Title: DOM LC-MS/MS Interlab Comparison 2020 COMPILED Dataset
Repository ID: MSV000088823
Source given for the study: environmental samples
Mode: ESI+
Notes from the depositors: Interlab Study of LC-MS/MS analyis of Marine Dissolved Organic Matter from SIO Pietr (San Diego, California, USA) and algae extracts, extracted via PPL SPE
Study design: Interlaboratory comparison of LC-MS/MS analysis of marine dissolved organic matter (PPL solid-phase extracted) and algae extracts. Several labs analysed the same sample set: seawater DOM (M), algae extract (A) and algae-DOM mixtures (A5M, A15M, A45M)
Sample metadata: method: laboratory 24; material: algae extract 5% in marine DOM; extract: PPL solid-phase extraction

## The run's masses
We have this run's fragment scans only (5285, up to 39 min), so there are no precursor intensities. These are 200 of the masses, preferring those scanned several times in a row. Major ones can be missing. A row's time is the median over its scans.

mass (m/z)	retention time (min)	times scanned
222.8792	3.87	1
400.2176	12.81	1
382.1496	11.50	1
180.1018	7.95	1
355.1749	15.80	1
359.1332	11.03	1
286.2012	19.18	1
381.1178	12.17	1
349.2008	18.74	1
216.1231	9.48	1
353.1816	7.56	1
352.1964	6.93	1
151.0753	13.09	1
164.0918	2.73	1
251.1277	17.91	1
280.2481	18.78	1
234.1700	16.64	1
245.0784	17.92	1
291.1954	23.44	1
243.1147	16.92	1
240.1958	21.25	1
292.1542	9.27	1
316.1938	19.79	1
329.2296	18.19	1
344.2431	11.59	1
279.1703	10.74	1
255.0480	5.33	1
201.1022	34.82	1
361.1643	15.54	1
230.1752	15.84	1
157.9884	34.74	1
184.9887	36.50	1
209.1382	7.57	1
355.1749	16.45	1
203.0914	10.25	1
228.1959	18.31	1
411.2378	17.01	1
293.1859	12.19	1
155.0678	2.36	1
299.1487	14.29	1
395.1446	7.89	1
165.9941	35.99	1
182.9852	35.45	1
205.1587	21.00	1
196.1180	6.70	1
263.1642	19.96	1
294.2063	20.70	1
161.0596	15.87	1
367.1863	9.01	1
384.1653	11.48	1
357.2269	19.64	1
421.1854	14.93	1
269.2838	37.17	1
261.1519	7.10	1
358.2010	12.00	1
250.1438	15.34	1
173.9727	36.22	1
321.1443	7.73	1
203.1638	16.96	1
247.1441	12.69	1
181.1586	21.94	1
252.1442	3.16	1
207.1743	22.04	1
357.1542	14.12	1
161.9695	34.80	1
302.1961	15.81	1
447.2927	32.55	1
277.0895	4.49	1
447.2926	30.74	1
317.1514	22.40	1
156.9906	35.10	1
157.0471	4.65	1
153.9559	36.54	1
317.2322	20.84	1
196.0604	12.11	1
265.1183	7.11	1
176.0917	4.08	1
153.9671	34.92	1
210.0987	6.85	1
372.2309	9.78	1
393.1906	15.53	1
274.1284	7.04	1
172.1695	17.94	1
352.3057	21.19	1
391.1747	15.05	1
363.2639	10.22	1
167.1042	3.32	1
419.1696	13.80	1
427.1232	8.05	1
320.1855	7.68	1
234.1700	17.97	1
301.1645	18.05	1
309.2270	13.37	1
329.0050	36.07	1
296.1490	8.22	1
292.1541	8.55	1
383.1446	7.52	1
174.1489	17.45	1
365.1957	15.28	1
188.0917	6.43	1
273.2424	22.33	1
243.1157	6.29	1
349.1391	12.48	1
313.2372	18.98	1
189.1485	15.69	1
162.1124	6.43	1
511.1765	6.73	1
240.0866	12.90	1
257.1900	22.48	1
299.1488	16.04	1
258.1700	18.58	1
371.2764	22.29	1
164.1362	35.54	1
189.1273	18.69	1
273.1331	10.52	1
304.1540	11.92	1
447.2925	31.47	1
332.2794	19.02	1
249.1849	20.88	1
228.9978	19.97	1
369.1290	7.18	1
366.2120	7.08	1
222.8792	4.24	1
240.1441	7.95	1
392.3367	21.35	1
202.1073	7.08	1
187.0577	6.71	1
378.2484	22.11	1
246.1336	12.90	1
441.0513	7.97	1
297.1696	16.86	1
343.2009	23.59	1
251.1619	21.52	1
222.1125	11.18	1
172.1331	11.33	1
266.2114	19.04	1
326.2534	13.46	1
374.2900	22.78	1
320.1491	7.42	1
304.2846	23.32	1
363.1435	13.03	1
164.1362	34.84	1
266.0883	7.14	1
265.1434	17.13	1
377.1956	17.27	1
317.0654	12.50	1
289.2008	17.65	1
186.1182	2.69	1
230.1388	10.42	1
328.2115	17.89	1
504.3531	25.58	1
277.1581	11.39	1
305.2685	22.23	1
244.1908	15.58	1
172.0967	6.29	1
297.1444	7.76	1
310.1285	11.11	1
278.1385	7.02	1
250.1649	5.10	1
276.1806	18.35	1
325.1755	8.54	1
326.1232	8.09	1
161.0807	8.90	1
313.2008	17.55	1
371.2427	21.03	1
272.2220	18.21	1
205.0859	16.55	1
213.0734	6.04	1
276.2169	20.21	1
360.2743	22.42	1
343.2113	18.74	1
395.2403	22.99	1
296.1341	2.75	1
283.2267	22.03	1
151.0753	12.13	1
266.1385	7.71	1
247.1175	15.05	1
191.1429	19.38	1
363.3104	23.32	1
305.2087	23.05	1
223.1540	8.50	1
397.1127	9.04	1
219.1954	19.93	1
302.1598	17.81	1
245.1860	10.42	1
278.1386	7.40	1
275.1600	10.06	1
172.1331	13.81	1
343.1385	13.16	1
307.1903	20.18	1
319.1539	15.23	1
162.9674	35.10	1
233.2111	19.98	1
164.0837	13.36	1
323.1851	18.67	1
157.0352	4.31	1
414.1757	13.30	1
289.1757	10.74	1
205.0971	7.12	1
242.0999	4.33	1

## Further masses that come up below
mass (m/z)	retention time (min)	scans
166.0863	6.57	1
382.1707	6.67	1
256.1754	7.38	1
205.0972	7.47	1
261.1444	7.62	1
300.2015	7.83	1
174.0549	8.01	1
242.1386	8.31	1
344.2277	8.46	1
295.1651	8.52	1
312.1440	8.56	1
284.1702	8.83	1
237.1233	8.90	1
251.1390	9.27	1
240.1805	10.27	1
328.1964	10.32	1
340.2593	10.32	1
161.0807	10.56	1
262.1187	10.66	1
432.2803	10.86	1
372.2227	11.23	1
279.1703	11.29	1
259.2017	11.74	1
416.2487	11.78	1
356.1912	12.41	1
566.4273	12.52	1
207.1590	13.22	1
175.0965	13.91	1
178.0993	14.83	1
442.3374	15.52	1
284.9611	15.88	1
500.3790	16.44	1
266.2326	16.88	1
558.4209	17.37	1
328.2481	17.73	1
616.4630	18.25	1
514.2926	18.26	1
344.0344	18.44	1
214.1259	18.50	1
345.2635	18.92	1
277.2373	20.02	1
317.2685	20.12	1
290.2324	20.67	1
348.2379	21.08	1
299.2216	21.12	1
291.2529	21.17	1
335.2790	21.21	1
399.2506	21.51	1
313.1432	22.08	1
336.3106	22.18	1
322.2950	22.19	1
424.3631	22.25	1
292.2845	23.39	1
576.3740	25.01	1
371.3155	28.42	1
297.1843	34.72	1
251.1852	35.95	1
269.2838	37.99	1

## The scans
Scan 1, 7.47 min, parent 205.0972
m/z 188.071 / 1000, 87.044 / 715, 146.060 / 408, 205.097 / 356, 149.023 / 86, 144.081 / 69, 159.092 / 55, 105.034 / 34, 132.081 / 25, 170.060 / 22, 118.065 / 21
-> Tentative: Tryptophan (C11H12N2O2, [M+H]+), NC(Cc1c[nH]c2ccccc12)C(=O)O, or a close isomer. Could also be O=C(O)CNCc1c[nH]c2ccccc12.
Assigned peaks:
118.065: C8H8N+ (loss of C3H5NO2)
132.081: C9H10N+ (loss of C2H3NO2)
144.081: C10H10N+ (loss of CH3NO2)
146.060: C9H8NO+ (loss of C2H5NO)
159.092: C10H11N2+ (loss of CH2O2)
170.060: C11H8NO+ (loss of H2O + NH3)
188.071: C11H10NO2+ (loss of NH3)
205.097: C11H13N2O2+ precursor

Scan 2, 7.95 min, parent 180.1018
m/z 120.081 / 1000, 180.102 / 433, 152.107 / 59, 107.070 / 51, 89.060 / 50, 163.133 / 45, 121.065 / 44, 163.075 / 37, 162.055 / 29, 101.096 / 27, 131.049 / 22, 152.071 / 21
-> [M+H]+ of C10H13NO2; a weak lead is Methyl l-phenylalaninate, COC(=O)C(N)Cc1ccccc1 or something close to it.
Assigned peaks:
120.081: C8H10N+ (loss of C2H4O2)
121.065: C8H9O+ (loss of C2H5NO)
152.107: C9H14NO+ (loss of CO)
180.102: C10H14NO2+ precursor
Ranked candidates for C10H13NO2 [M+H]+:
Methyl l-phenylalaninate, COC(=O)C(N)Cc1ccccc1: 31%
something else: 69%

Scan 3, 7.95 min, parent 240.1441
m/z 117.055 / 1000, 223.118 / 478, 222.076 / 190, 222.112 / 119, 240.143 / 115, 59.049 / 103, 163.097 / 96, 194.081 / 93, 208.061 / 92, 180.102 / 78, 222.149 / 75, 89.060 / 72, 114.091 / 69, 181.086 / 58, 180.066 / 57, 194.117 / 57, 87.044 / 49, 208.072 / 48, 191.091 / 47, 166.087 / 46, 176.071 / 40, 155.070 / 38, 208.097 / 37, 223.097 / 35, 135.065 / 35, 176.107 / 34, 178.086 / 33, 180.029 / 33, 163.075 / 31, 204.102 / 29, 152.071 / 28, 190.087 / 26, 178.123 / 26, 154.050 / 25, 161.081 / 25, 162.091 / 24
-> [M+NH4]+ of C9H18O6; a weak lead is methyl 2-[2-[2-(2-hydroxyethoxy)ethoxy]ethoxy]acetate, COC(=O)COCCOCCOCCO or something close to it. Class: Carboxylic acids and derivatives.
Assigned peaks:
59.049: C3H7O+
87.044: C4H7O2+
89.060: C4H9O2+
117.055: C5H9O3+
163.097: C7H15O4+ (loss of C2H7NO2)
191.091: C8H15O5+
223.118: C9H19O6+ (loss of NH3)
240.143: C9H22NO6+ precursor
Ranked candidates for C9H18O6 [M+NH4]+:
methyl 2-[2-[2-(2-hydroxyethoxy)ethoxy]ethoxy]acetate, COC(=O)COCCOCCOCCO: 44%
2-[2-(2-hydroxyethoxy)ethoxy]ethyl 2-methoxyacetate, COCC(=O)OCCOCCOCCO: 4%
something else: 52%

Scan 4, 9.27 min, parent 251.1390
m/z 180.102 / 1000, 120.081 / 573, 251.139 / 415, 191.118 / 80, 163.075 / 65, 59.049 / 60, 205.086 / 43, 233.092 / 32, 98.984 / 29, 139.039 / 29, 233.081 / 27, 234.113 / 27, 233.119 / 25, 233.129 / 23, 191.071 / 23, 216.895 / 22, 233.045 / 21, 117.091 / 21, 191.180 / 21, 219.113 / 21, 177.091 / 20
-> [M+H]+ of C13H18N2O3; a weak lead is COC(=O)C(Cc1ccccc1)NC(=O)C(C)N or something close to it.
Assigned peaks:
59.049: C3H7O+
120.081: C8H10N+
163.075: C10H11O2+ (loss of C3H8N2O)
180.102: C10H14NO2+ (loss of C3H5NO)
191.118: C11H15N2O+ (loss of C2H4O2)
205.086: C12H13O3+ (loss of CH6N2)
251.139: C13H19N2O3+ precursor

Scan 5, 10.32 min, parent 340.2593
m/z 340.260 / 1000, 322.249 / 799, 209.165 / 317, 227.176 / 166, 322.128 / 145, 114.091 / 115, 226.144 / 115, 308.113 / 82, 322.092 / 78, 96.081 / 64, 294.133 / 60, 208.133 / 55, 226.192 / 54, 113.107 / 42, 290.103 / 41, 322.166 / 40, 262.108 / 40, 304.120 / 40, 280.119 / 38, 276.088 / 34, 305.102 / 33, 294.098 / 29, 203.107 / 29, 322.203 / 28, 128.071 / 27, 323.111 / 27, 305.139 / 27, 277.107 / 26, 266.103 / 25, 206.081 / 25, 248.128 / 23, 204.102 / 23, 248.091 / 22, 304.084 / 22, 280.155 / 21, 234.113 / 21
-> Tentatively O=C1CCCCCNC(=O)CCCCCNC(=O)CCCCCN1 (C18H33N3O3, [M+H]+). Class: Lactams.
Assigned peaks:
96.081: C6H10N+
113.107: C6H13N2+
114.091: C6H12NO+
208.133: C12H18NO2+
209.165: C12H21N2O+
226.144: C12H20NO3+
226.192: C12H24N3O+
227.176: C12H23N2O2+
322.249: C18H32N3O2+ (loss of H2O)
340.260: C18H34N3O3+ precursor
Ranked candidates:
O=C1CCCCCNC(=O)CCCCCNC(=O)CCCCCN1 as [M+H]+: 65%
6-[6-(6-aminohexanoylamino)hexanoylamino]hexanoic acid, NCCCCCC(=O)NCCCCCC(=O)NCCCCCC(=O)O as [M+H-H2O]+: 3%
something else: 32%

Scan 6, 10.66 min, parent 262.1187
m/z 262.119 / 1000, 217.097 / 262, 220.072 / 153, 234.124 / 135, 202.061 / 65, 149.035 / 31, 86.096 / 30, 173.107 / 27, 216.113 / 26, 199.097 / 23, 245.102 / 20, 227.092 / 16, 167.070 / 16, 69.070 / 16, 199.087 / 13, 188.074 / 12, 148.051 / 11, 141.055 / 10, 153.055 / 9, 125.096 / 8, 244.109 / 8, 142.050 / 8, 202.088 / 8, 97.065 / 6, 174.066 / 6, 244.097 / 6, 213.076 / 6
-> [M+H]+ of Imazapyr (C13H15N3O3); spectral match. CC(C)C1(C)N=C(c2ncccc2C(=O)O)NC1=O.
Assigned peaks:
69.070: C5H9+
86.096: C5H12N+
97.065: C6H9O+
148.051: C7H6N3O+
149.035: C7H5N2O2+
173.107: C11H13N2+ (loss of C2H3NO3)
174.066: C9H8N3O+ (loss of C4H8O2)
199.087: C12H11N2O+ (loss of CH5NO2)
202.061: C10H8N3O2+ (loss of C3H8O)
216.113: C12H14N3O+ (loss of CH2O2)
217.097: C12H13N2O2+ (loss of CH3NO)
220.072: C10H10N3O3+ (loss of C3H6)
234.124: C12H16N3O2+ (loss of CO)
244.109: C13H14N3O2+ (loss of H2O)
262.119: C13H16N3O3+ precursor

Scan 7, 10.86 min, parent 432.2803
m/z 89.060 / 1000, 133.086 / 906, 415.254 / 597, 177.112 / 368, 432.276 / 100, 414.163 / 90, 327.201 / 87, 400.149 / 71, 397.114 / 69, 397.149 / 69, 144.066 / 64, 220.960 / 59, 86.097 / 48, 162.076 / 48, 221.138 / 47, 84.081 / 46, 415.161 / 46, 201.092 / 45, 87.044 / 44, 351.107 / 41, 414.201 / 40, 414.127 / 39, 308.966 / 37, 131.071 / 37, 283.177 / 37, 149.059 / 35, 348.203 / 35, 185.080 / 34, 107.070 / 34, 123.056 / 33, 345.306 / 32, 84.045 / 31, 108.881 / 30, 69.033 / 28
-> [M+NH4]+ of C18H38O10, probably Nonaethylene glycol, OCCOCCOCCOCCOCCOCCOCCOCCOCCO.
Assigned peaks:
87.044: C4H7O2+
89.060: C4H9O2+ (piece *CCOCCO)
133.086: C6H13O3+ (piece *CCOCCOCCO)
162.076: C6H12NO4+
177.112: C8H17O4+ (piece *CCOCCOCCOCCO)
201.092: C13H13O2+
221.138: C10H21O5+ (piece *CCOCCOCCOCCOCCO)
327.201: C14H31O8+ (piece *OCCOCCOCCOCCOCCOCCOCCO)
415.254: C18H39O10+ (loss of NH3)
432.276: C18H42NO10+ precursor
Ranked candidates for C18H38O10 [M+NH4]+:
Nonaethylene glycol, OCCOCCOCCOCCOCCOCCOCCOCCOCCO: 85%
something else: 15%

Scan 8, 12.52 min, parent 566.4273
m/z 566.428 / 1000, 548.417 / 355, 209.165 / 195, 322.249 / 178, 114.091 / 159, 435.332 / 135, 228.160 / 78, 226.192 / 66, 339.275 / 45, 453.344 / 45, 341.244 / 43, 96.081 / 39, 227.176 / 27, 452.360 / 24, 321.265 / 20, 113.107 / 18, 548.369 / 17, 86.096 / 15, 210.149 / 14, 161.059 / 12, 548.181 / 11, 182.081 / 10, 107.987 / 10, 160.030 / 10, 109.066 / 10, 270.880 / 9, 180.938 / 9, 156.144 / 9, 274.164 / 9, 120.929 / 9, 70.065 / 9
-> Tentatively O=C1CCCCCNC(=O)CCCCCNC(=O)CCCCCNC(=O)CCCCCNC(=O)CCCCCN1 (C30H55N5O5, [M+H]+).
Assigned peaks:
86.096: C5H12N+
96.081: C6H10N+
113.107: C6H13N2+
114.091: C6H12NO+
209.165: C12H21N2O+
226.192: C12H24N3O+
227.176: C12H23N2O2+
228.160: C12H22NO3+
321.265: C18H33N4O+
322.249: C18H32N3O2+
339.275: C18H35N4O2+
341.244: C18H33N2O4+
435.332: C24H43N4O3+
452.360: C24H46N5O3+
453.344: C24H45N4O4+
548.417: C30H54N5O4+ (loss of H2O)
566.428: C30H56N5O5+ precursor
Ranked candidates for C30H55N5O5 [M+H]+:
O=C1CCCCCNC(=O)CCCCCNC(=O)CCCCCNC(=O)CCCCCNC(=O)CCCCCN1: 58%
something else: 42%

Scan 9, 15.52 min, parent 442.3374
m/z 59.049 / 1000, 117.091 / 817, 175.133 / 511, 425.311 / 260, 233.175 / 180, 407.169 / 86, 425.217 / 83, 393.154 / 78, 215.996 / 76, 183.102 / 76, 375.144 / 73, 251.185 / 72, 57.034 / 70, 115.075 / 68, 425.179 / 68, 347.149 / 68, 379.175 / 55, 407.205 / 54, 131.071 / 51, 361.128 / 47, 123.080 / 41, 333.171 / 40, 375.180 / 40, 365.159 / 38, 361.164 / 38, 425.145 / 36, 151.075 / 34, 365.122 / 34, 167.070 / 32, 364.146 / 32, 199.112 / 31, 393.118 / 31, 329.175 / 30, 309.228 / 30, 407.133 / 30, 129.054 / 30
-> [M+NH4]+ of C21H44O8, probably PPG (7), CC(O)COC(C)COC(C)COC(C)COC(C)COC(C)COC(C)CO. Class: Organooxygen compounds.
Assigned peaks:
57.034: C3H5O+
59.049: C3H7O+
115.075: C6H11O2+
117.091: C6H13O2+
123.080: C8H11O+
131.071: C6H11O3+
175.133: C9H19O3+
183.102: C10H15O3+
233.175: C12H25O4+
251.185: C12H27O5+
425.311: C21H45O8+ (loss of NH3)
Ranked candidates for C21H44O8 [M+NH4]+:
PPG (7), CC(O)COC(C)COC(C)COC(C)COC(C)COC(C)COC(C)CO: 82%
CC(O)COCC(C)OCC(C)OCC(C)OCC(C)OCC(C)OCC(C)O: 3%
something else: 15%

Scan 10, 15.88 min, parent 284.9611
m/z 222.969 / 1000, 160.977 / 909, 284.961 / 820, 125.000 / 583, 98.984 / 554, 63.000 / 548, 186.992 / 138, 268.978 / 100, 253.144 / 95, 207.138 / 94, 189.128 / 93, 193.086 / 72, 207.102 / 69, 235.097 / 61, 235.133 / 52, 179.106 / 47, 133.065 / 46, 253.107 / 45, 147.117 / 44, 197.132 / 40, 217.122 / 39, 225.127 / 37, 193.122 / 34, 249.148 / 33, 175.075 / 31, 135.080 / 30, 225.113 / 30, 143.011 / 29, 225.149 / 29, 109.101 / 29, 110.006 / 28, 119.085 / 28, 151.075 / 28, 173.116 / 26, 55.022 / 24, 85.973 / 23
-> [M+H]+ of C6H12Cl3O4P. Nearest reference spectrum Tris(2-chloroethyl) phosphate, O=P(OCCCl)(OCCCl)OCCCl; the fit is partial, so an isomer is as likely.

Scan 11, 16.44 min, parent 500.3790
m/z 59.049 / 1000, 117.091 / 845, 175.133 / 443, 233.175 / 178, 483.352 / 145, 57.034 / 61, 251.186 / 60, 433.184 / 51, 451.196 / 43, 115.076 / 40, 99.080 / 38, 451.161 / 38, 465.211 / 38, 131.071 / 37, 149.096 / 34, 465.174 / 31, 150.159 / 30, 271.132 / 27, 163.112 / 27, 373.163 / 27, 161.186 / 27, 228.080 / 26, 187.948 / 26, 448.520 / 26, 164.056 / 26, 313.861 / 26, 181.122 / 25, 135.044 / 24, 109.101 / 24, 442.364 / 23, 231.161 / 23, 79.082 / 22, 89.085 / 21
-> Tentatively PPG (8), CC(O)COC(C)COC(C)COC(C)COC(C)COC(C)COC(C)COC(C)CO (C24H50O9, [M+NH4]+).
Assigned peaks:
57.034: C3H5O+
59.049: C3H7O+
115.076: C6H11O2+
117.091: C6H13O2+
175.133: C9H19O3+
233.175: C12H25O4+
251.186: C12H27O5+
483.352: C24H51O9+ (loss of NH3)
Ranked candidates for C24H50O9 [M+NH4]+:
PPG (8), CC(O)COC(C)COC(C)COC(C)COC(C)COC(C)COC(C)COC(C)CO: 70%
CC(O)COC(C)COC(C)COC(C)COCC(C)OCC(C)OCC(C)OCC(C)O: 6%
something else: 24%

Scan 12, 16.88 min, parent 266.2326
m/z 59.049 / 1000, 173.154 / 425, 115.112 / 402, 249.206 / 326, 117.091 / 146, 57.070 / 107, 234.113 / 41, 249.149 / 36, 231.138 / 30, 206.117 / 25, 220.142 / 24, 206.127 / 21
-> [M+NH4]+ of C13H28O4; a weak lead is Tri(propylene glycol) butyl ether, CCCCOCC(C)OCC(C)OCC(C)O or something close to it.
Assigned peaks:
57.070: C4H9+
59.049: C3H7O+
115.112: C7H15O+
117.091: C6H13O2+
173.154: C10H21O2+
249.206: C13H29O4+ (loss of NH3)
Ranked candidates for C13H28O4 [M+NH4]+:
Tri(propylene glycol) butyl ether, CCCCOCC(C)OCC(C)OCC(C)O: 37%
3-[3-(3-butoxypropoxy)propoxy]propan-1-ol, CCCCOCCCOCCCOCCCO: 14%
something else: 49%

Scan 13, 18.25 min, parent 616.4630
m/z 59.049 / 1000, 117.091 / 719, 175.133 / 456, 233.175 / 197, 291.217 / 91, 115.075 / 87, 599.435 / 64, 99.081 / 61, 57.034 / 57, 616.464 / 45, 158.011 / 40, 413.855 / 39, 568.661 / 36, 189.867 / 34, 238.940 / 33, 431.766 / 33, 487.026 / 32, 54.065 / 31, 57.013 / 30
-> [M+NH4]+ of C30H62O11, probably PPG (10), CC(O)COC(C)COC(C)COC(C)COC(C)COC(C)COC(C)COC(C)COC(C)COC(C)CO.
Assigned peaks:
57.034: C3H5O+
59.049: C3H7O+
99.081: C6H11O+
115.075: C6H11O2+
117.091: C6H13O2+
175.133: C9H19O3+
233.175: C12H25O4+
291.217: C15H31O5+
616.464: C30H66NO11+ precursor
Ranked candidates for C30H62O11 [M+NH4]+:
PPG (10), CC(O)COC(C)COC(C)COC(C)COC(C)COC(C)COC(C)COC(C)COC(C)COC(C)CO: 80%
CC(O)COC(C)COC(C)COC(C)COC(C)COCC(C)OCC(C)OCC(C)OCC(C)OCC(C)O: 6%
something else: 14%

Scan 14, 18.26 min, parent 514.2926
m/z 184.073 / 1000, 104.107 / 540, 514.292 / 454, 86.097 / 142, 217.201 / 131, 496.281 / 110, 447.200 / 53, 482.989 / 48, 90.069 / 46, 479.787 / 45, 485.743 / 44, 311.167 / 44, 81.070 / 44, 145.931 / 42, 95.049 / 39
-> Lipid: LPC 18:5 (C26H44NO7P, [M+H]+). The chain is known only by its carbons and double bonds.
Assigned peaks:
81.070: C6H9+
86.097: C5H12N+
104.107: C5H14NO+
184.073: C5H15NO4P+
514.292: C26H45NO7P+ precursor

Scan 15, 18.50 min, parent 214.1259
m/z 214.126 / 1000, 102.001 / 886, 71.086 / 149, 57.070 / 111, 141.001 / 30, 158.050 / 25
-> Octhilinone, CCCCCCCCn1sccc1=O; C11H19NOS, [M+H]+. No standard was run.
Assigned peaks:
57.070: C4H9+ (piece *CCCC)
71.086: C5H11+ (piece *CCCCC)
102.001: C3H4NOS+
214.126: C11H20NOS+ precursor
Ranked candidates for C11H19NOS [M+H]+:
Octhilinone, CCCCCCCCn1sccc1=O: 97%
something else: 3%

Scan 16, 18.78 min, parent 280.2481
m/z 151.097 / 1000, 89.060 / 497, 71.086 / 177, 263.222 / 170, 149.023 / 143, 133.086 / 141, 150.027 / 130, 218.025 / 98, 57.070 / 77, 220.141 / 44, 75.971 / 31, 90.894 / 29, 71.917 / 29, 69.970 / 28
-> Tentatively 2-[2-(2-octoxyethoxy)ethoxy]ethanol, CCCCCCCCOCCOCCOCCO (C14H30O4, [M+NH4]+).
Assigned peaks:
57.070: C4H9+
71.086: C5H11+
151.097: C6H15O4+
263.222: C14H31O4+ (loss of NH3)
Ranked candidates for C14H30O4 [M+NH4]+:
2-[2-(2-octoxyethoxy)ethoxy]ethanol, CCCCCCCCOCCOCCOCCO: 56%
2-[2-[2-(2-ethylhexoxy)ethoxy]ethoxy]ethanol, CCCCC(CC)COCCOCCOCCO: 3%
something else: 41%

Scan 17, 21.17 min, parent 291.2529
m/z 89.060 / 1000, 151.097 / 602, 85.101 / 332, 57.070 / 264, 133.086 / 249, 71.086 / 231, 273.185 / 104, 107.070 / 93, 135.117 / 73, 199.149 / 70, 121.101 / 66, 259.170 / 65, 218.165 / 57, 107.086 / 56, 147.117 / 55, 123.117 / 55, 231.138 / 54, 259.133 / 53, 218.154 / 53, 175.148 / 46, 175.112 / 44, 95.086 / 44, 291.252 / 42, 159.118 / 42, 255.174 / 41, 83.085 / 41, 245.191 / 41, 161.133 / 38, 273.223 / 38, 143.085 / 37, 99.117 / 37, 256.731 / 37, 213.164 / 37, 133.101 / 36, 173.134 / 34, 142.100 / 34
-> [M+H]+ of C16H34O4; a weak lead is 2-[2-(2-decoxyethoxy)ethoxy]ethanol, CCCCCCCCCCOCCOCCOCCO or something close to it.
Assigned peaks:
57.070: C4H9+
71.086: C5H11+
83.085: C6H11+
85.101: C6H13+
95.086: C7H11+
107.070: C4H11O3+
107.086: C8H11+
121.101: C9H13+
123.117: C9H15+
135.117: C10H15+
147.117: C11H15+
151.097: C6H15O4+
175.148: C13H19+
291.252: C16H35O4+ precursor

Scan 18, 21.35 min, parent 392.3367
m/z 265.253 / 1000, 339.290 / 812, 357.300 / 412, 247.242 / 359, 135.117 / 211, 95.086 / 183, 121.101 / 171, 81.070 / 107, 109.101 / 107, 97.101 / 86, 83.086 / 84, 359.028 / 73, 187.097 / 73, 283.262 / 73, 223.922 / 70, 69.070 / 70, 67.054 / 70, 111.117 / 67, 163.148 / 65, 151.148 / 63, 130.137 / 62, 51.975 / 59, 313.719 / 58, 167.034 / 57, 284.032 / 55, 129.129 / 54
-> Likely the lipid MG 18:0;O (C21H42O5, [M+NH4]+).
Assigned peaks:
67.054: C5H7+
69.070: C5H9+
81.070: C6H9+
83.086: C6H11+
95.086: C7H11+
97.101: C7H13+
109.101: C8H13+
111.117: C8H15+
121.101: C9H13+
135.117: C10H15+
151.148: C11H19+
163.148: C12H19+
187.097: C9H15O4+
247.242: C18H31+
265.253: C18H33O+
283.262: C18H35O2+
339.290: C21H39O3+ (loss of 2 H2O + NH3)
357.300: C21H41O4+ (loss of H2O + NH3)

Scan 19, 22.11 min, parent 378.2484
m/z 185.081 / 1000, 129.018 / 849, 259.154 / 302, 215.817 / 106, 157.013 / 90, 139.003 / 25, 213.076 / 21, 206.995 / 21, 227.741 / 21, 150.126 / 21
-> [M+NH4]+ of C18H32O7, probably Tributyl citrate, CCCCOC(=O)CC(O)(CC(=O)OCCCC)C(=O)OCCCC. Class: Carboxylic acids and derivatives.
Assigned peaks:
129.018: C5H5O4+
157.013: C6H5O5+
185.081: C9H13O4+
259.154: C13H23O5+
Ranked candidates for C18H32O7 [M+NH4]+:
Tributyl citrate, CCCCOC(=O)CC(O)(CC(=O)OCCCC)C(=O)OCCCC: 71%
tris(2-methylpropyl) 2-hydroxypropane-1,2,3-tricarboxylate, CC(C)COC(=O)CC(O)(CC(=O)OCC(C)C)C(=O)OCC(C)C: 5%
dibutyl 2-(1-butylperoxyethenyl)-2-hydroxybutanedioate, C=C(OOCCCC)C(O)(CC(=O)OCCCC)C(=O)OCCCC: 3%
something else: 21%

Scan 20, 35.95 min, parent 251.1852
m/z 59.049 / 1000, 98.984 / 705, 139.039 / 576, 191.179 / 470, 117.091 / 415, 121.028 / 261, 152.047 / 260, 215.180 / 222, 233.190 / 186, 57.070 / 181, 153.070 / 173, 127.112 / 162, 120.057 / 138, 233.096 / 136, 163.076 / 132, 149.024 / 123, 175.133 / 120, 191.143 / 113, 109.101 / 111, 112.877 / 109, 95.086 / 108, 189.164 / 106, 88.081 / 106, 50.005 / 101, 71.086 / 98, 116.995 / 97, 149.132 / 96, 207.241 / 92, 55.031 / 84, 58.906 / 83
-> [M+H]+ of C12H26O5; a weak lead is Tetrapropylene glycol, CC(O)COC(C)COC(C)COC(C)CO or something close to it.

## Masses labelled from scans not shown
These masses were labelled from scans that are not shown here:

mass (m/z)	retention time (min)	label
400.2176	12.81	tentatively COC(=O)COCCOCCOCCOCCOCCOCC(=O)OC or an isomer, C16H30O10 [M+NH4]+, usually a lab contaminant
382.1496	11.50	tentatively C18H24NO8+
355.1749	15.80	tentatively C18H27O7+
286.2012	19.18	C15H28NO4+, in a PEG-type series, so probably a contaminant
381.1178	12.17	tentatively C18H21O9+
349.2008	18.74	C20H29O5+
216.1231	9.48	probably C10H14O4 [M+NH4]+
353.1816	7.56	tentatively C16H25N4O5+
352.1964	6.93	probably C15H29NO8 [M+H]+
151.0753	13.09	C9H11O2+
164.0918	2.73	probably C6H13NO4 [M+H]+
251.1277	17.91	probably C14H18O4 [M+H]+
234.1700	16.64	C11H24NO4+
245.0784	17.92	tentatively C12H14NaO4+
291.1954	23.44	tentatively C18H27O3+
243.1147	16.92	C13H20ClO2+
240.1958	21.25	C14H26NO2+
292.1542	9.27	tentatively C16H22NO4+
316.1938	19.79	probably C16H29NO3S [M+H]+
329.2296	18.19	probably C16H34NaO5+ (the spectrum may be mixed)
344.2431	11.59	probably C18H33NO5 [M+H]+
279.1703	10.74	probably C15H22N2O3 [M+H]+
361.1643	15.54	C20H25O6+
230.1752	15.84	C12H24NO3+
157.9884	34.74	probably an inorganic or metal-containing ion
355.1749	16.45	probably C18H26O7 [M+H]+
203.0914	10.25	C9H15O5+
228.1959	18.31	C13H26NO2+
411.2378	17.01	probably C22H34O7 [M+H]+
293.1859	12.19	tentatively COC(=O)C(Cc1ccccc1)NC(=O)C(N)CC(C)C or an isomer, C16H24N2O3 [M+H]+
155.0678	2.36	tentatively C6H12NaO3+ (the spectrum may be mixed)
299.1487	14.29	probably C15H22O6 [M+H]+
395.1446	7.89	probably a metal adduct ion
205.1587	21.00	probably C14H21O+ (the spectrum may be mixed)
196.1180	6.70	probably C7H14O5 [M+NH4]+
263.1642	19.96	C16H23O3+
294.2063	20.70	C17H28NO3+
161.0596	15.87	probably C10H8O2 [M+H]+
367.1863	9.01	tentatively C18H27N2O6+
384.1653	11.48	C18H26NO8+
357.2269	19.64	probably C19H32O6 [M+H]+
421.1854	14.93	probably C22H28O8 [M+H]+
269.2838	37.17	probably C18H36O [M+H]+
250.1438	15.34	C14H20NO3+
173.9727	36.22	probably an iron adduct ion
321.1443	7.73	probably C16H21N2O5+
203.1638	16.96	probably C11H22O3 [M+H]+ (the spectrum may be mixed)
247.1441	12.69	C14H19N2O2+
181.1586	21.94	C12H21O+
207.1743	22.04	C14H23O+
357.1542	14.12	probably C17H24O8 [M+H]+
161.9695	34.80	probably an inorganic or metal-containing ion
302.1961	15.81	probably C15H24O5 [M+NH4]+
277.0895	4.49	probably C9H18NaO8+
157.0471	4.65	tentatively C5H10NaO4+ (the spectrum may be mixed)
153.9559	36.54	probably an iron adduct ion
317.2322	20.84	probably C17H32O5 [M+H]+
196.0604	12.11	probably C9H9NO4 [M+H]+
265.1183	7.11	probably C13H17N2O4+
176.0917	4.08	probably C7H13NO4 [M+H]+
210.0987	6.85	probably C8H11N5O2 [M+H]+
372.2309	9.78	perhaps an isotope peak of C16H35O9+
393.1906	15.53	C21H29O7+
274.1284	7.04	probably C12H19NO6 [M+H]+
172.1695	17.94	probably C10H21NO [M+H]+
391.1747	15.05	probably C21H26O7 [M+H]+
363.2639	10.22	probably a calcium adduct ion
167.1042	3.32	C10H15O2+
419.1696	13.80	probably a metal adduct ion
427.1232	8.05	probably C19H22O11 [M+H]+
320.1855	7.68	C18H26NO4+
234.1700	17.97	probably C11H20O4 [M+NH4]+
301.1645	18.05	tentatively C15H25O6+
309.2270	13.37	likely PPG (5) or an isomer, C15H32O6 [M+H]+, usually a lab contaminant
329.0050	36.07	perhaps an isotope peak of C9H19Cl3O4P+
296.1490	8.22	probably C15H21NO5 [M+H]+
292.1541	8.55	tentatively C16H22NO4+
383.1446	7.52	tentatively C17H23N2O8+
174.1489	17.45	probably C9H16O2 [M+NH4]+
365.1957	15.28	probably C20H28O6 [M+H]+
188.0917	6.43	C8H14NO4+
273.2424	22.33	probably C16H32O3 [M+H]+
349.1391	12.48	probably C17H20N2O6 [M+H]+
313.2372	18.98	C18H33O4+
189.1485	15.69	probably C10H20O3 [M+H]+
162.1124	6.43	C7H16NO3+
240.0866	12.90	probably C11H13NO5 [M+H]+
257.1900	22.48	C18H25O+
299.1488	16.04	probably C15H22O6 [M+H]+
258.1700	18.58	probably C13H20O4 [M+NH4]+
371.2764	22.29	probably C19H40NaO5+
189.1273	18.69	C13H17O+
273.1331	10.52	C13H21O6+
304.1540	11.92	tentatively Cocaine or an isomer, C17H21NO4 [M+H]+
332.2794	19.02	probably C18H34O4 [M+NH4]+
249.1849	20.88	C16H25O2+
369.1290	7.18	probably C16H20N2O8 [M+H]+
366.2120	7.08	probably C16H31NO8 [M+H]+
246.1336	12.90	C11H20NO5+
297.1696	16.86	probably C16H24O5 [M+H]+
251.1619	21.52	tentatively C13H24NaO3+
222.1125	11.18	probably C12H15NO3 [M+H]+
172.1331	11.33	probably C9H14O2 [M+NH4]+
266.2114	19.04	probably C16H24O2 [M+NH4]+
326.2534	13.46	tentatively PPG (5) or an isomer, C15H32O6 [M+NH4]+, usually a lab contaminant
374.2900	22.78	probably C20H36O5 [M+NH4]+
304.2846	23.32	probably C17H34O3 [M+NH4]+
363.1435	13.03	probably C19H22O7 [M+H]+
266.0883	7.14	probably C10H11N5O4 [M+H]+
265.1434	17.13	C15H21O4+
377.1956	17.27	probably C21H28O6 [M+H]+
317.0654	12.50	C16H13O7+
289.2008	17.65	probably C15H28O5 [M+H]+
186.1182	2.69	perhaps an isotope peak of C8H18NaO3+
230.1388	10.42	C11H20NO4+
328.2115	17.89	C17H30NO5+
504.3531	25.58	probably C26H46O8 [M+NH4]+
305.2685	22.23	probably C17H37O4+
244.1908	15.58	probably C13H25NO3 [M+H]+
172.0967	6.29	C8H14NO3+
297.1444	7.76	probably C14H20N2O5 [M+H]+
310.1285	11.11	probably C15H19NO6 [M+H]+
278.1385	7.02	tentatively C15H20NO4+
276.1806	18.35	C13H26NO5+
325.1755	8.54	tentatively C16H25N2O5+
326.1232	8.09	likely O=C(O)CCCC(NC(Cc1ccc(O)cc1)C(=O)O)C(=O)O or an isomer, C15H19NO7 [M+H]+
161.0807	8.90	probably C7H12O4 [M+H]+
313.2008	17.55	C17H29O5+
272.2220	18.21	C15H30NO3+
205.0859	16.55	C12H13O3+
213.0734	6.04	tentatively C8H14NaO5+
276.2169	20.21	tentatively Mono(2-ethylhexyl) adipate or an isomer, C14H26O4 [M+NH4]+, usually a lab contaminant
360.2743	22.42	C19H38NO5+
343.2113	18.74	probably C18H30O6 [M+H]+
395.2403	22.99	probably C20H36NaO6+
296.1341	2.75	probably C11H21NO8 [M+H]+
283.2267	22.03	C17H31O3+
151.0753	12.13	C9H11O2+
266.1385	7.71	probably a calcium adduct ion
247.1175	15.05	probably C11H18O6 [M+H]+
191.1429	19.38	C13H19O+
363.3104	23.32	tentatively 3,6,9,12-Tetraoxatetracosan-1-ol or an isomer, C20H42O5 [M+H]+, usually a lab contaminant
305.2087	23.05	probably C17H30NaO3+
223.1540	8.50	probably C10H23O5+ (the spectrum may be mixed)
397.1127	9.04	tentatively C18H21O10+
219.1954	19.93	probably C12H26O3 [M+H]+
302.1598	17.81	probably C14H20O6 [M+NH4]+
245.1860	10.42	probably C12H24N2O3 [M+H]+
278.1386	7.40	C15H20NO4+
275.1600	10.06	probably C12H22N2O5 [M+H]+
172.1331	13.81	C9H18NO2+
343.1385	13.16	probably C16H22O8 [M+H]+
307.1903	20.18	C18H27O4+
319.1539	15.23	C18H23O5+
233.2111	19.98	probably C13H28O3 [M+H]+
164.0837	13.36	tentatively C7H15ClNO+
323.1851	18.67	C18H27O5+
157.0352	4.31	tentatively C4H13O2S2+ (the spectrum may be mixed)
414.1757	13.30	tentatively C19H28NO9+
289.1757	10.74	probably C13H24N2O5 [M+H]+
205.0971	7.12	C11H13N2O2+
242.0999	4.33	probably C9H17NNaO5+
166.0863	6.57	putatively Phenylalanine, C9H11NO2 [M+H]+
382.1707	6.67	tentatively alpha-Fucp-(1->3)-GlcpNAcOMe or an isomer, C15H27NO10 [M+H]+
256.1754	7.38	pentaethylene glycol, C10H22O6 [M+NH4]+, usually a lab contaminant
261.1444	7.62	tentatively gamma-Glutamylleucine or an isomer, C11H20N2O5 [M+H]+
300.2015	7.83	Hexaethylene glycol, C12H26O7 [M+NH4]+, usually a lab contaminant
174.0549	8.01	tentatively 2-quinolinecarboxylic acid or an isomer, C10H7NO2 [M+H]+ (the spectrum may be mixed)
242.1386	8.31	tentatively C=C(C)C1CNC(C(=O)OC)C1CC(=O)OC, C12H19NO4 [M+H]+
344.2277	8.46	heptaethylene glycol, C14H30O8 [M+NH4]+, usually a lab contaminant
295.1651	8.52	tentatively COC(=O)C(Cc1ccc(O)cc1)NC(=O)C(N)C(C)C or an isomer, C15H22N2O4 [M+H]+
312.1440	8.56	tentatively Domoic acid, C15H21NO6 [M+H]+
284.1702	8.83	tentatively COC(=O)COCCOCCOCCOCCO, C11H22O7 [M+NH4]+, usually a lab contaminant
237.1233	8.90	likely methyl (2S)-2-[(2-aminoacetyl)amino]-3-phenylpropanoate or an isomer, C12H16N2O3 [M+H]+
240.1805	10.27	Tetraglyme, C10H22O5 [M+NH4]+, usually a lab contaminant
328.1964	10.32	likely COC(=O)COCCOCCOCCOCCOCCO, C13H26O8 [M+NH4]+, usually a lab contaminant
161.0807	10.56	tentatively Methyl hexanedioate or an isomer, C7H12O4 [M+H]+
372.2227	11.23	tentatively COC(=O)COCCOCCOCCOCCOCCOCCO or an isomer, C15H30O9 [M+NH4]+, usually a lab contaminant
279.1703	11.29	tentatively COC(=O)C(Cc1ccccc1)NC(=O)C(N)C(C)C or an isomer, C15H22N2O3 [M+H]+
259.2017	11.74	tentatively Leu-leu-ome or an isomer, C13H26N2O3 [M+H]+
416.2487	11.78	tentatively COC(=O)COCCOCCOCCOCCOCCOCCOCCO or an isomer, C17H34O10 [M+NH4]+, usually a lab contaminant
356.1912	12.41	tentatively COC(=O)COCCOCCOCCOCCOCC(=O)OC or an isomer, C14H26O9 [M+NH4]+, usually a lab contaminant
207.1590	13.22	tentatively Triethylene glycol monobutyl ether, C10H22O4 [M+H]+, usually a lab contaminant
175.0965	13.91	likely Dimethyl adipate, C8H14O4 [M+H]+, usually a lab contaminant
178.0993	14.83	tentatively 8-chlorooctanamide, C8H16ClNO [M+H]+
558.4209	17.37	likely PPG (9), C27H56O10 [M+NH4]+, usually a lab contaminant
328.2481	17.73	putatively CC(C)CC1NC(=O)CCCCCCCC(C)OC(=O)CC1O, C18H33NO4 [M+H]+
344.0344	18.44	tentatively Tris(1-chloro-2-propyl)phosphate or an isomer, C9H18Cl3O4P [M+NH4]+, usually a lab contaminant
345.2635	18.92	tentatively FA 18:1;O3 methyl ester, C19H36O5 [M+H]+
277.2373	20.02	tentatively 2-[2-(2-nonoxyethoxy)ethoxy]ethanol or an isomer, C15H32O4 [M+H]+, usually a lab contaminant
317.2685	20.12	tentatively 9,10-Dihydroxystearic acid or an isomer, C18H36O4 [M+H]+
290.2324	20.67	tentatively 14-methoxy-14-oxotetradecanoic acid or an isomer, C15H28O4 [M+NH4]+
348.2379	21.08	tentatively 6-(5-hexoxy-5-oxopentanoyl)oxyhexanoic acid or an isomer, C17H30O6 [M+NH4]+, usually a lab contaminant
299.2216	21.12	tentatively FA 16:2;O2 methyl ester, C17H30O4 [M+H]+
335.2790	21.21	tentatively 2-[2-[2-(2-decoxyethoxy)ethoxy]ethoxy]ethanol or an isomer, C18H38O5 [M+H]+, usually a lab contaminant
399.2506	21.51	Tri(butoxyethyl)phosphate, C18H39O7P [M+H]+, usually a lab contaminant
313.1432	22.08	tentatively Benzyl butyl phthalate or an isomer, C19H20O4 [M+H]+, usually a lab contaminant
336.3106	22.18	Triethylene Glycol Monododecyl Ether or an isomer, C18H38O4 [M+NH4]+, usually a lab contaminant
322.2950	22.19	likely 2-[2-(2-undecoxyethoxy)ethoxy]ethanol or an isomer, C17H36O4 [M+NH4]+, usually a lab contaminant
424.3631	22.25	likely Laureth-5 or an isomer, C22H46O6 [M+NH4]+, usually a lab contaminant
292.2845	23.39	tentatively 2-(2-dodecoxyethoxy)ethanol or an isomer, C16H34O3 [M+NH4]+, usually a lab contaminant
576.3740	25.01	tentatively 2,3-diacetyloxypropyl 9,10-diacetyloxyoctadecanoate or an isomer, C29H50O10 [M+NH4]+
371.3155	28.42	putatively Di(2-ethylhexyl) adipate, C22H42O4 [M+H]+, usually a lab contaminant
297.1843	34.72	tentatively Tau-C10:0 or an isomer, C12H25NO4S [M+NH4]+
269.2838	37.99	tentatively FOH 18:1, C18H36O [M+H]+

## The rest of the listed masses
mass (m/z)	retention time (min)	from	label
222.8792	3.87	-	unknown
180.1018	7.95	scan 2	tentatively Methyl l-phenylalaninate or an isomer, C10H13NO2 [M+H]+
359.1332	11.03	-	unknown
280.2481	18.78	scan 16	tentatively 2-[2-(2-octoxyethoxy)ethoxy]ethanol, C14H30O4 [M+NH4]+, usually a lab contaminant
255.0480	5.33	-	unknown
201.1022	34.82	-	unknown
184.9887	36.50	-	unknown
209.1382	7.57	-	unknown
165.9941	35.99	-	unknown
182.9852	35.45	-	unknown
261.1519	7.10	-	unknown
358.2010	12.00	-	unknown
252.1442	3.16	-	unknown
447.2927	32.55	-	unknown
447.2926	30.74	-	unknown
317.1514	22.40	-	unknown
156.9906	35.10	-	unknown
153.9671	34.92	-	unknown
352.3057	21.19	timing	probably [M+NH4]+ of the molecule that gives 335.2790 (C18H38O5), usually a lab contaminant
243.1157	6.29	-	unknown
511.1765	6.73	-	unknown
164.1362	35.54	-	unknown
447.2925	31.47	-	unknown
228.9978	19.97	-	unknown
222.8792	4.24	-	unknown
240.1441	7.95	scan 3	tentatively methyl 2-[2-[2-(2-hydroxyethoxy)ethoxy]ethoxy]acetate or an isomer, C9H18O6 [M+NH4]+, usually a lab contaminant
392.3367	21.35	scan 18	likely MG 18:0;O, C21H42O5 [M+NH4]+, usually a lab contaminant
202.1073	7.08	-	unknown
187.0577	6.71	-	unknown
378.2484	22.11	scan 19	likely Tributyl citrate, C18H32O7 [M+NH4]+, usually a lab contaminant
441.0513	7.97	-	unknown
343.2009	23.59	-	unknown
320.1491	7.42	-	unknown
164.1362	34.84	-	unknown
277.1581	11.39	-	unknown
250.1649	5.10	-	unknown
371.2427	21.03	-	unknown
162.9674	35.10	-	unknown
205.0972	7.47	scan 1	tentatively Tryptophan or an isomer, C11H12N2O2 [M+H]+
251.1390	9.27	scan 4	tentatively COC(=O)C(Cc1ccccc1)NC(=O)C(C)N or an isomer, C13H18N2O3 [M+H]+
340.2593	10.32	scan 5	tentatively O=C1CCCCCNC(=O)CCCCCNC(=O)CCCCCN1, C18H33N3O3 [M+H]+, usually a lab contaminant
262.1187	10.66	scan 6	putatively Imazapyr, C13H15N3O3 [M+H]+
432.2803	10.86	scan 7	likely Nonaethylene glycol, C18H38O10 [M+NH4]+, usually a lab contaminant
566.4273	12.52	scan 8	tentatively O=C1CCCCCNC(=O)CCCCCNC(=O)CCCCCNC(=O)CCCCCNC(=O)CCCCCN1, C30H55N5O5 [M+H]+, usually a lab contaminant
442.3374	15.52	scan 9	likely PPG (7), C21H44O8 [M+NH4]+, usually a lab contaminant
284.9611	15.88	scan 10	tentatively Tris(2-chloroethyl) phosphate or an isomer, C6H12Cl3O4P [M+H]+, usually a lab contaminant
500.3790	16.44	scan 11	tentatively PPG (8), C24H50O9 [M+NH4]+, usually a lab contaminant
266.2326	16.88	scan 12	tentatively Tri(propylene glycol) butyl ether or an isomer, C13H28O4 [M+NH4]+, usually a lab contaminant
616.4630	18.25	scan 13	likely PPG (10), C30H62O11 [M+NH4]+, usually a lab contaminant
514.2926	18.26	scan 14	LPC 18:5, C26H44NO7P [M+H]+
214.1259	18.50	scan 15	Octhilinone, C11H19NOS [M+H]+, usually a lab contaminant
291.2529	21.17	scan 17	tentatively 2-[2-(2-decoxyethoxy)ethoxy]ethanol or an isomer, C16H34O4 [M+H]+, usually a lab contaminant
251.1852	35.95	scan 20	tentatively Tetrapropylene glycol or an isomer, C12H26O5 [M+H]+, usually a lab contaminant

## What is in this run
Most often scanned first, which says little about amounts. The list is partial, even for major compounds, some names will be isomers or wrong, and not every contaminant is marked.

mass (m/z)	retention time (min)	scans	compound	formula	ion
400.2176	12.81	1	tentatively COC(=O)COCCOCCOCCOCCOCCOCC(=O)OC or an isomer, usually a lab contaminant	C16H30O10	[M+NH4]+
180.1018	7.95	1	tentatively Methyl l-phenylalaninate or an isomer	C10H13NO2	[M+H]+
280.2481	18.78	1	tentatively 2-[2-(2-octoxyethoxy)ethoxy]ethanol, usually a lab contaminant	C14H30O4	[M+NH4]+
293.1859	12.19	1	tentatively COC(=O)C(Cc1ccccc1)NC(=O)C(N)CC(C)C or an isomer	C16H24N2O3	[M+H]+
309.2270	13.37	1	likely PPG (5) or an isomer, usually a lab contaminant	C15H32O6	[M+H]+
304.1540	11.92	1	tentatively Cocaine or an isomer	C17H21NO4	[M+H]+
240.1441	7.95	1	tentatively methyl 2-[2-[2-(2-hydroxyethoxy)ethoxy]ethoxy]acetate or an isomer, usually a lab contaminant	C9H18O6	[M+NH4]+
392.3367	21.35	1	likely MG 18:0;O, usually a lab contaminant	C21H42O5	[M+NH4]+
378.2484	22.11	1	likely Tributyl citrate, usually a lab contaminant	C18H32O7	[M+NH4]+
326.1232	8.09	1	likely O=C(O)CCCC(NC(Cc1ccc(O)cc1)C(=O)O)C(=O)O or an isomer	C15H19NO7	[M+H]+
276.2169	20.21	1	tentatively Mono(2-ethylhexyl) adipate or an isomer, usually a lab contaminant	C14H26O4	[M+NH4]+
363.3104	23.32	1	tentatively 3,6,9,12-Tetraoxatetracosan-1-ol or an isomer, usually a lab contaminant	C20H42O5	[M+H]+
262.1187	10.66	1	putatively Imazapyr	C13H15N3O3	[M+H]+
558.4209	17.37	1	likely PPG (9), usually a lab contaminant	C27H56O10	[M+NH4]+
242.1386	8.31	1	tentatively C=C(C)C1CNC(C(=O)OC)C1CC(=O)OC	C12H19NO4	[M+H]+
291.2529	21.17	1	tentatively 2-[2-(2-decoxyethoxy)ethoxy]ethanol or an isomer, usually a lab contaminant	C16H34O4	[M+H]+
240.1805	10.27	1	Tetraglyme, usually a lab contaminant	C10H22O5	[M+NH4]+
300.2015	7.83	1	Hexaethylene glycol, usually a lab contaminant	C12H26O7	[M+NH4]+
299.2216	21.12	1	tentatively FA 16:2;O2 methyl ester	C17H30O4	[M+H]+
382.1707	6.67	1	tentatively alpha-Fucp-(1->3)-GlcpNAcOMe or an isomer	C15H27NO10	[M+H]+
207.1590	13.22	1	tentatively Triethylene glycol monobutyl ether, usually a lab contaminant	C10H22O4	[M+H]+
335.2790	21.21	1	tentatively 2-[2-[2-(2-decoxyethoxy)ethoxy]ethoxy]ethanol or an isomer, usually a lab contaminant	C18H38O5	[M+H]+
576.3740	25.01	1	tentatively 2,3-diacetyloxypropyl 9,10-diacetyloxyoctadecanoate or an isomer	C29H50O10	[M+NH4]+
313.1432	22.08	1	tentatively Benzyl butyl phthalate or an isomer, usually a lab contaminant	C19H20O4	[M+H]+
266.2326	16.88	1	tentatively Tri(propylene glycol) butyl ether or an isomer, usually a lab contaminant	C13H28O4	[M+NH4]+
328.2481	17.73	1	putatively CC(C)CC1NC(=O)CCCCCCCC(C)OC(=O)CC1O	C18H33NO4	[M+H]+
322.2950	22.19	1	likely 2-[2-(2-undecoxyethoxy)ethoxy]ethanol or an isomer, usually a lab contaminant	C17H36O4	[M+NH4]+
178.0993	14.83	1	tentatively 8-chlorooctanamide	C8H16ClNO	[M+H]+
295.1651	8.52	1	tentatively COC(=O)C(Cc1ccc(O)cc1)NC(=O)C(N)C(C)C or an isomer	C15H22N2O4	[M+H]+
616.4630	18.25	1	likely PPG (10), usually a lab contaminant	C30H62O11	[M+NH4]+
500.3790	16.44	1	tentatively PPG (8), usually a lab contaminant	C24H50O9	[M+NH4]+
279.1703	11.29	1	tentatively COC(=O)C(Cc1ccccc1)NC(=O)C(N)C(C)C or an isomer	C15H22N2O3	[M+H]+
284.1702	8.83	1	tentatively COC(=O)COCCOCCOCCOCCO, usually a lab contaminant	C11H22O7	[M+NH4]+
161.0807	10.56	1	tentatively Methyl hexanedioate or an isomer	C7H12O4	[M+H]+
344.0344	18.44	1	tentatively Tris(1-chloro-2-propyl)phosphate or an isomer, usually a lab contaminant	C9H18Cl3O4P	[M+NH4]+
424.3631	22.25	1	likely Laureth-5 or an isomer, usually a lab contaminant	C22H46O6	[M+NH4]+
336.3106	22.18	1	Triethylene Glycol Monododecyl Ether or an isomer, usually a lab contaminant	C18H38O4	[M+NH4]+
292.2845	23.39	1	tentatively 2-(2-dodecoxyethoxy)ethanol or an isomer, usually a lab contaminant	C16H34O3	[M+NH4]+
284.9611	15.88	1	tentatively Tris(2-chloroethyl) phosphate or an isomer, usually a lab contaminant	C6H12Cl3O4P	[M+H]+
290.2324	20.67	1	tentatively 14-methoxy-14-oxotetradecanoic acid or an isomer	C15H28O4	[M+NH4]+
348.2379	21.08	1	tentatively 6-(5-hexoxy-5-oxopentanoyl)oxyhexanoic acid or an isomer, usually a lab contaminant	C17H30O6	[M+NH4]+
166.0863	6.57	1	putatively Phenylalanine	C9H11NO2	[M+H]+
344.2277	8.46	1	heptaethylene glycol, usually a lab contaminant	C14H30O8	[M+NH4]+
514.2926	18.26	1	LPC 18:5	C26H44NO7P	[M+H]+
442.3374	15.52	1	likely PPG (7), usually a lab contaminant	C21H44O8	[M+NH4]+
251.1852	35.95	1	tentatively Tetrapropylene glycol or an isomer, usually a lab contaminant	C12H26O5	[M+H]+
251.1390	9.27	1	tentatively COC(=O)C(Cc1ccccc1)NC(=O)C(C)N or an isomer	C13H18N2O3	[M+H]+
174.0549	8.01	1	tentatively 2-quinolinecarboxylic acid or an isomer (the spectrum may be mixed)	C10H7NO2	[M+H]+
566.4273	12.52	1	tentatively O=C1CCCCCNC(=O)CCCCCNC(=O)CCCCCNC(=O)CCCCCNC(=O)CCCCCN1, usually a lab contaminant	C30H55N5O5	[M+H]+
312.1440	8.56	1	tentatively Domoic acid	C15H21NO6	[M+H]+
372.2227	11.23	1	tentatively COC(=O)COCCOCCOCCOCCOCCOCCO or an isomer, usually a lab contaminant	C15H30O9	[M+NH4]+
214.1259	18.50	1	Octhilinone, usually a lab contaminant	C11H19NOS	[M+H]+
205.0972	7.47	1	tentatively Tryptophan or an isomer	C11H12N2O2	[M+H]+
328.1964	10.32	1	likely COC(=O)COCCOCCOCCOCCOCCO, usually a lab contaminant	C13H26O8	[M+NH4]+
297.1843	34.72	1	tentatively Tau-C10:0 or an isomer	C12H25NO4S	[M+NH4]+
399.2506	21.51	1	Tri(butoxyethyl)phosphate, usually a lab contaminant	C18H39O7P	[M+H]+
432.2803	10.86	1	likely Nonaethylene glycol, usually a lab contaminant	C18H38O10	[M+NH4]+
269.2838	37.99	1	tentatively FOH 18:1	C18H36O	[M+H]+
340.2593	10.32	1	tentatively O=C1CCCCCNC(=O)CCCCCNC(=O)CCCCCN1, usually a lab contaminant	C18H33N3O3	[M+H]+
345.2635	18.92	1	tentatively FA 18:1;O3 methyl ester	C19H36O5	[M+H]+
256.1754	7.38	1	pentaethylene glycol, usually a lab contaminant	C10H22O6	[M+NH4]+
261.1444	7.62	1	tentatively gamma-Glutamylleucine or an isomer	C11H20N2O5	[M+H]+
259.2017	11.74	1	tentatively Leu-leu-ome or an isomer	C13H26N2O3	[M+H]+
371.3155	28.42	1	putatively Di(2-ethylhexyl) adipate, usually a lab contaminant	C22H42O4	[M+H]+
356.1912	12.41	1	tentatively COC(=O)COCCOCCOCCOCCOCC(=O)OC or an isomer, usually a lab contaminant	C14H26O9	[M+NH4]+
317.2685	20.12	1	tentatively 9,10-Dihydroxystearic acid or an isomer	C18H36O4	[M+H]+
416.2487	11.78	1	tentatively COC(=O)COCCOCCOCCOCCOCCOCCOCCO or an isomer, usually a lab contaminant	C17H34O10	[M+NH4]+
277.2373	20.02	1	tentatively 2-[2-(2-nonoxyethoxy)ethoxy]ethanol or an isomer, usually a lab contaminant	C15H32O4	[M+H]+
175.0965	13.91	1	likely Dimethyl adipate, usually a lab contaminant	C8H14O4	[M+H]+
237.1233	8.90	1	likely methyl (2S)-2-[(2-aminoacetyl)amino]-3-phenylpropanoate or an isomer	C12H16N2O3	[M+H]+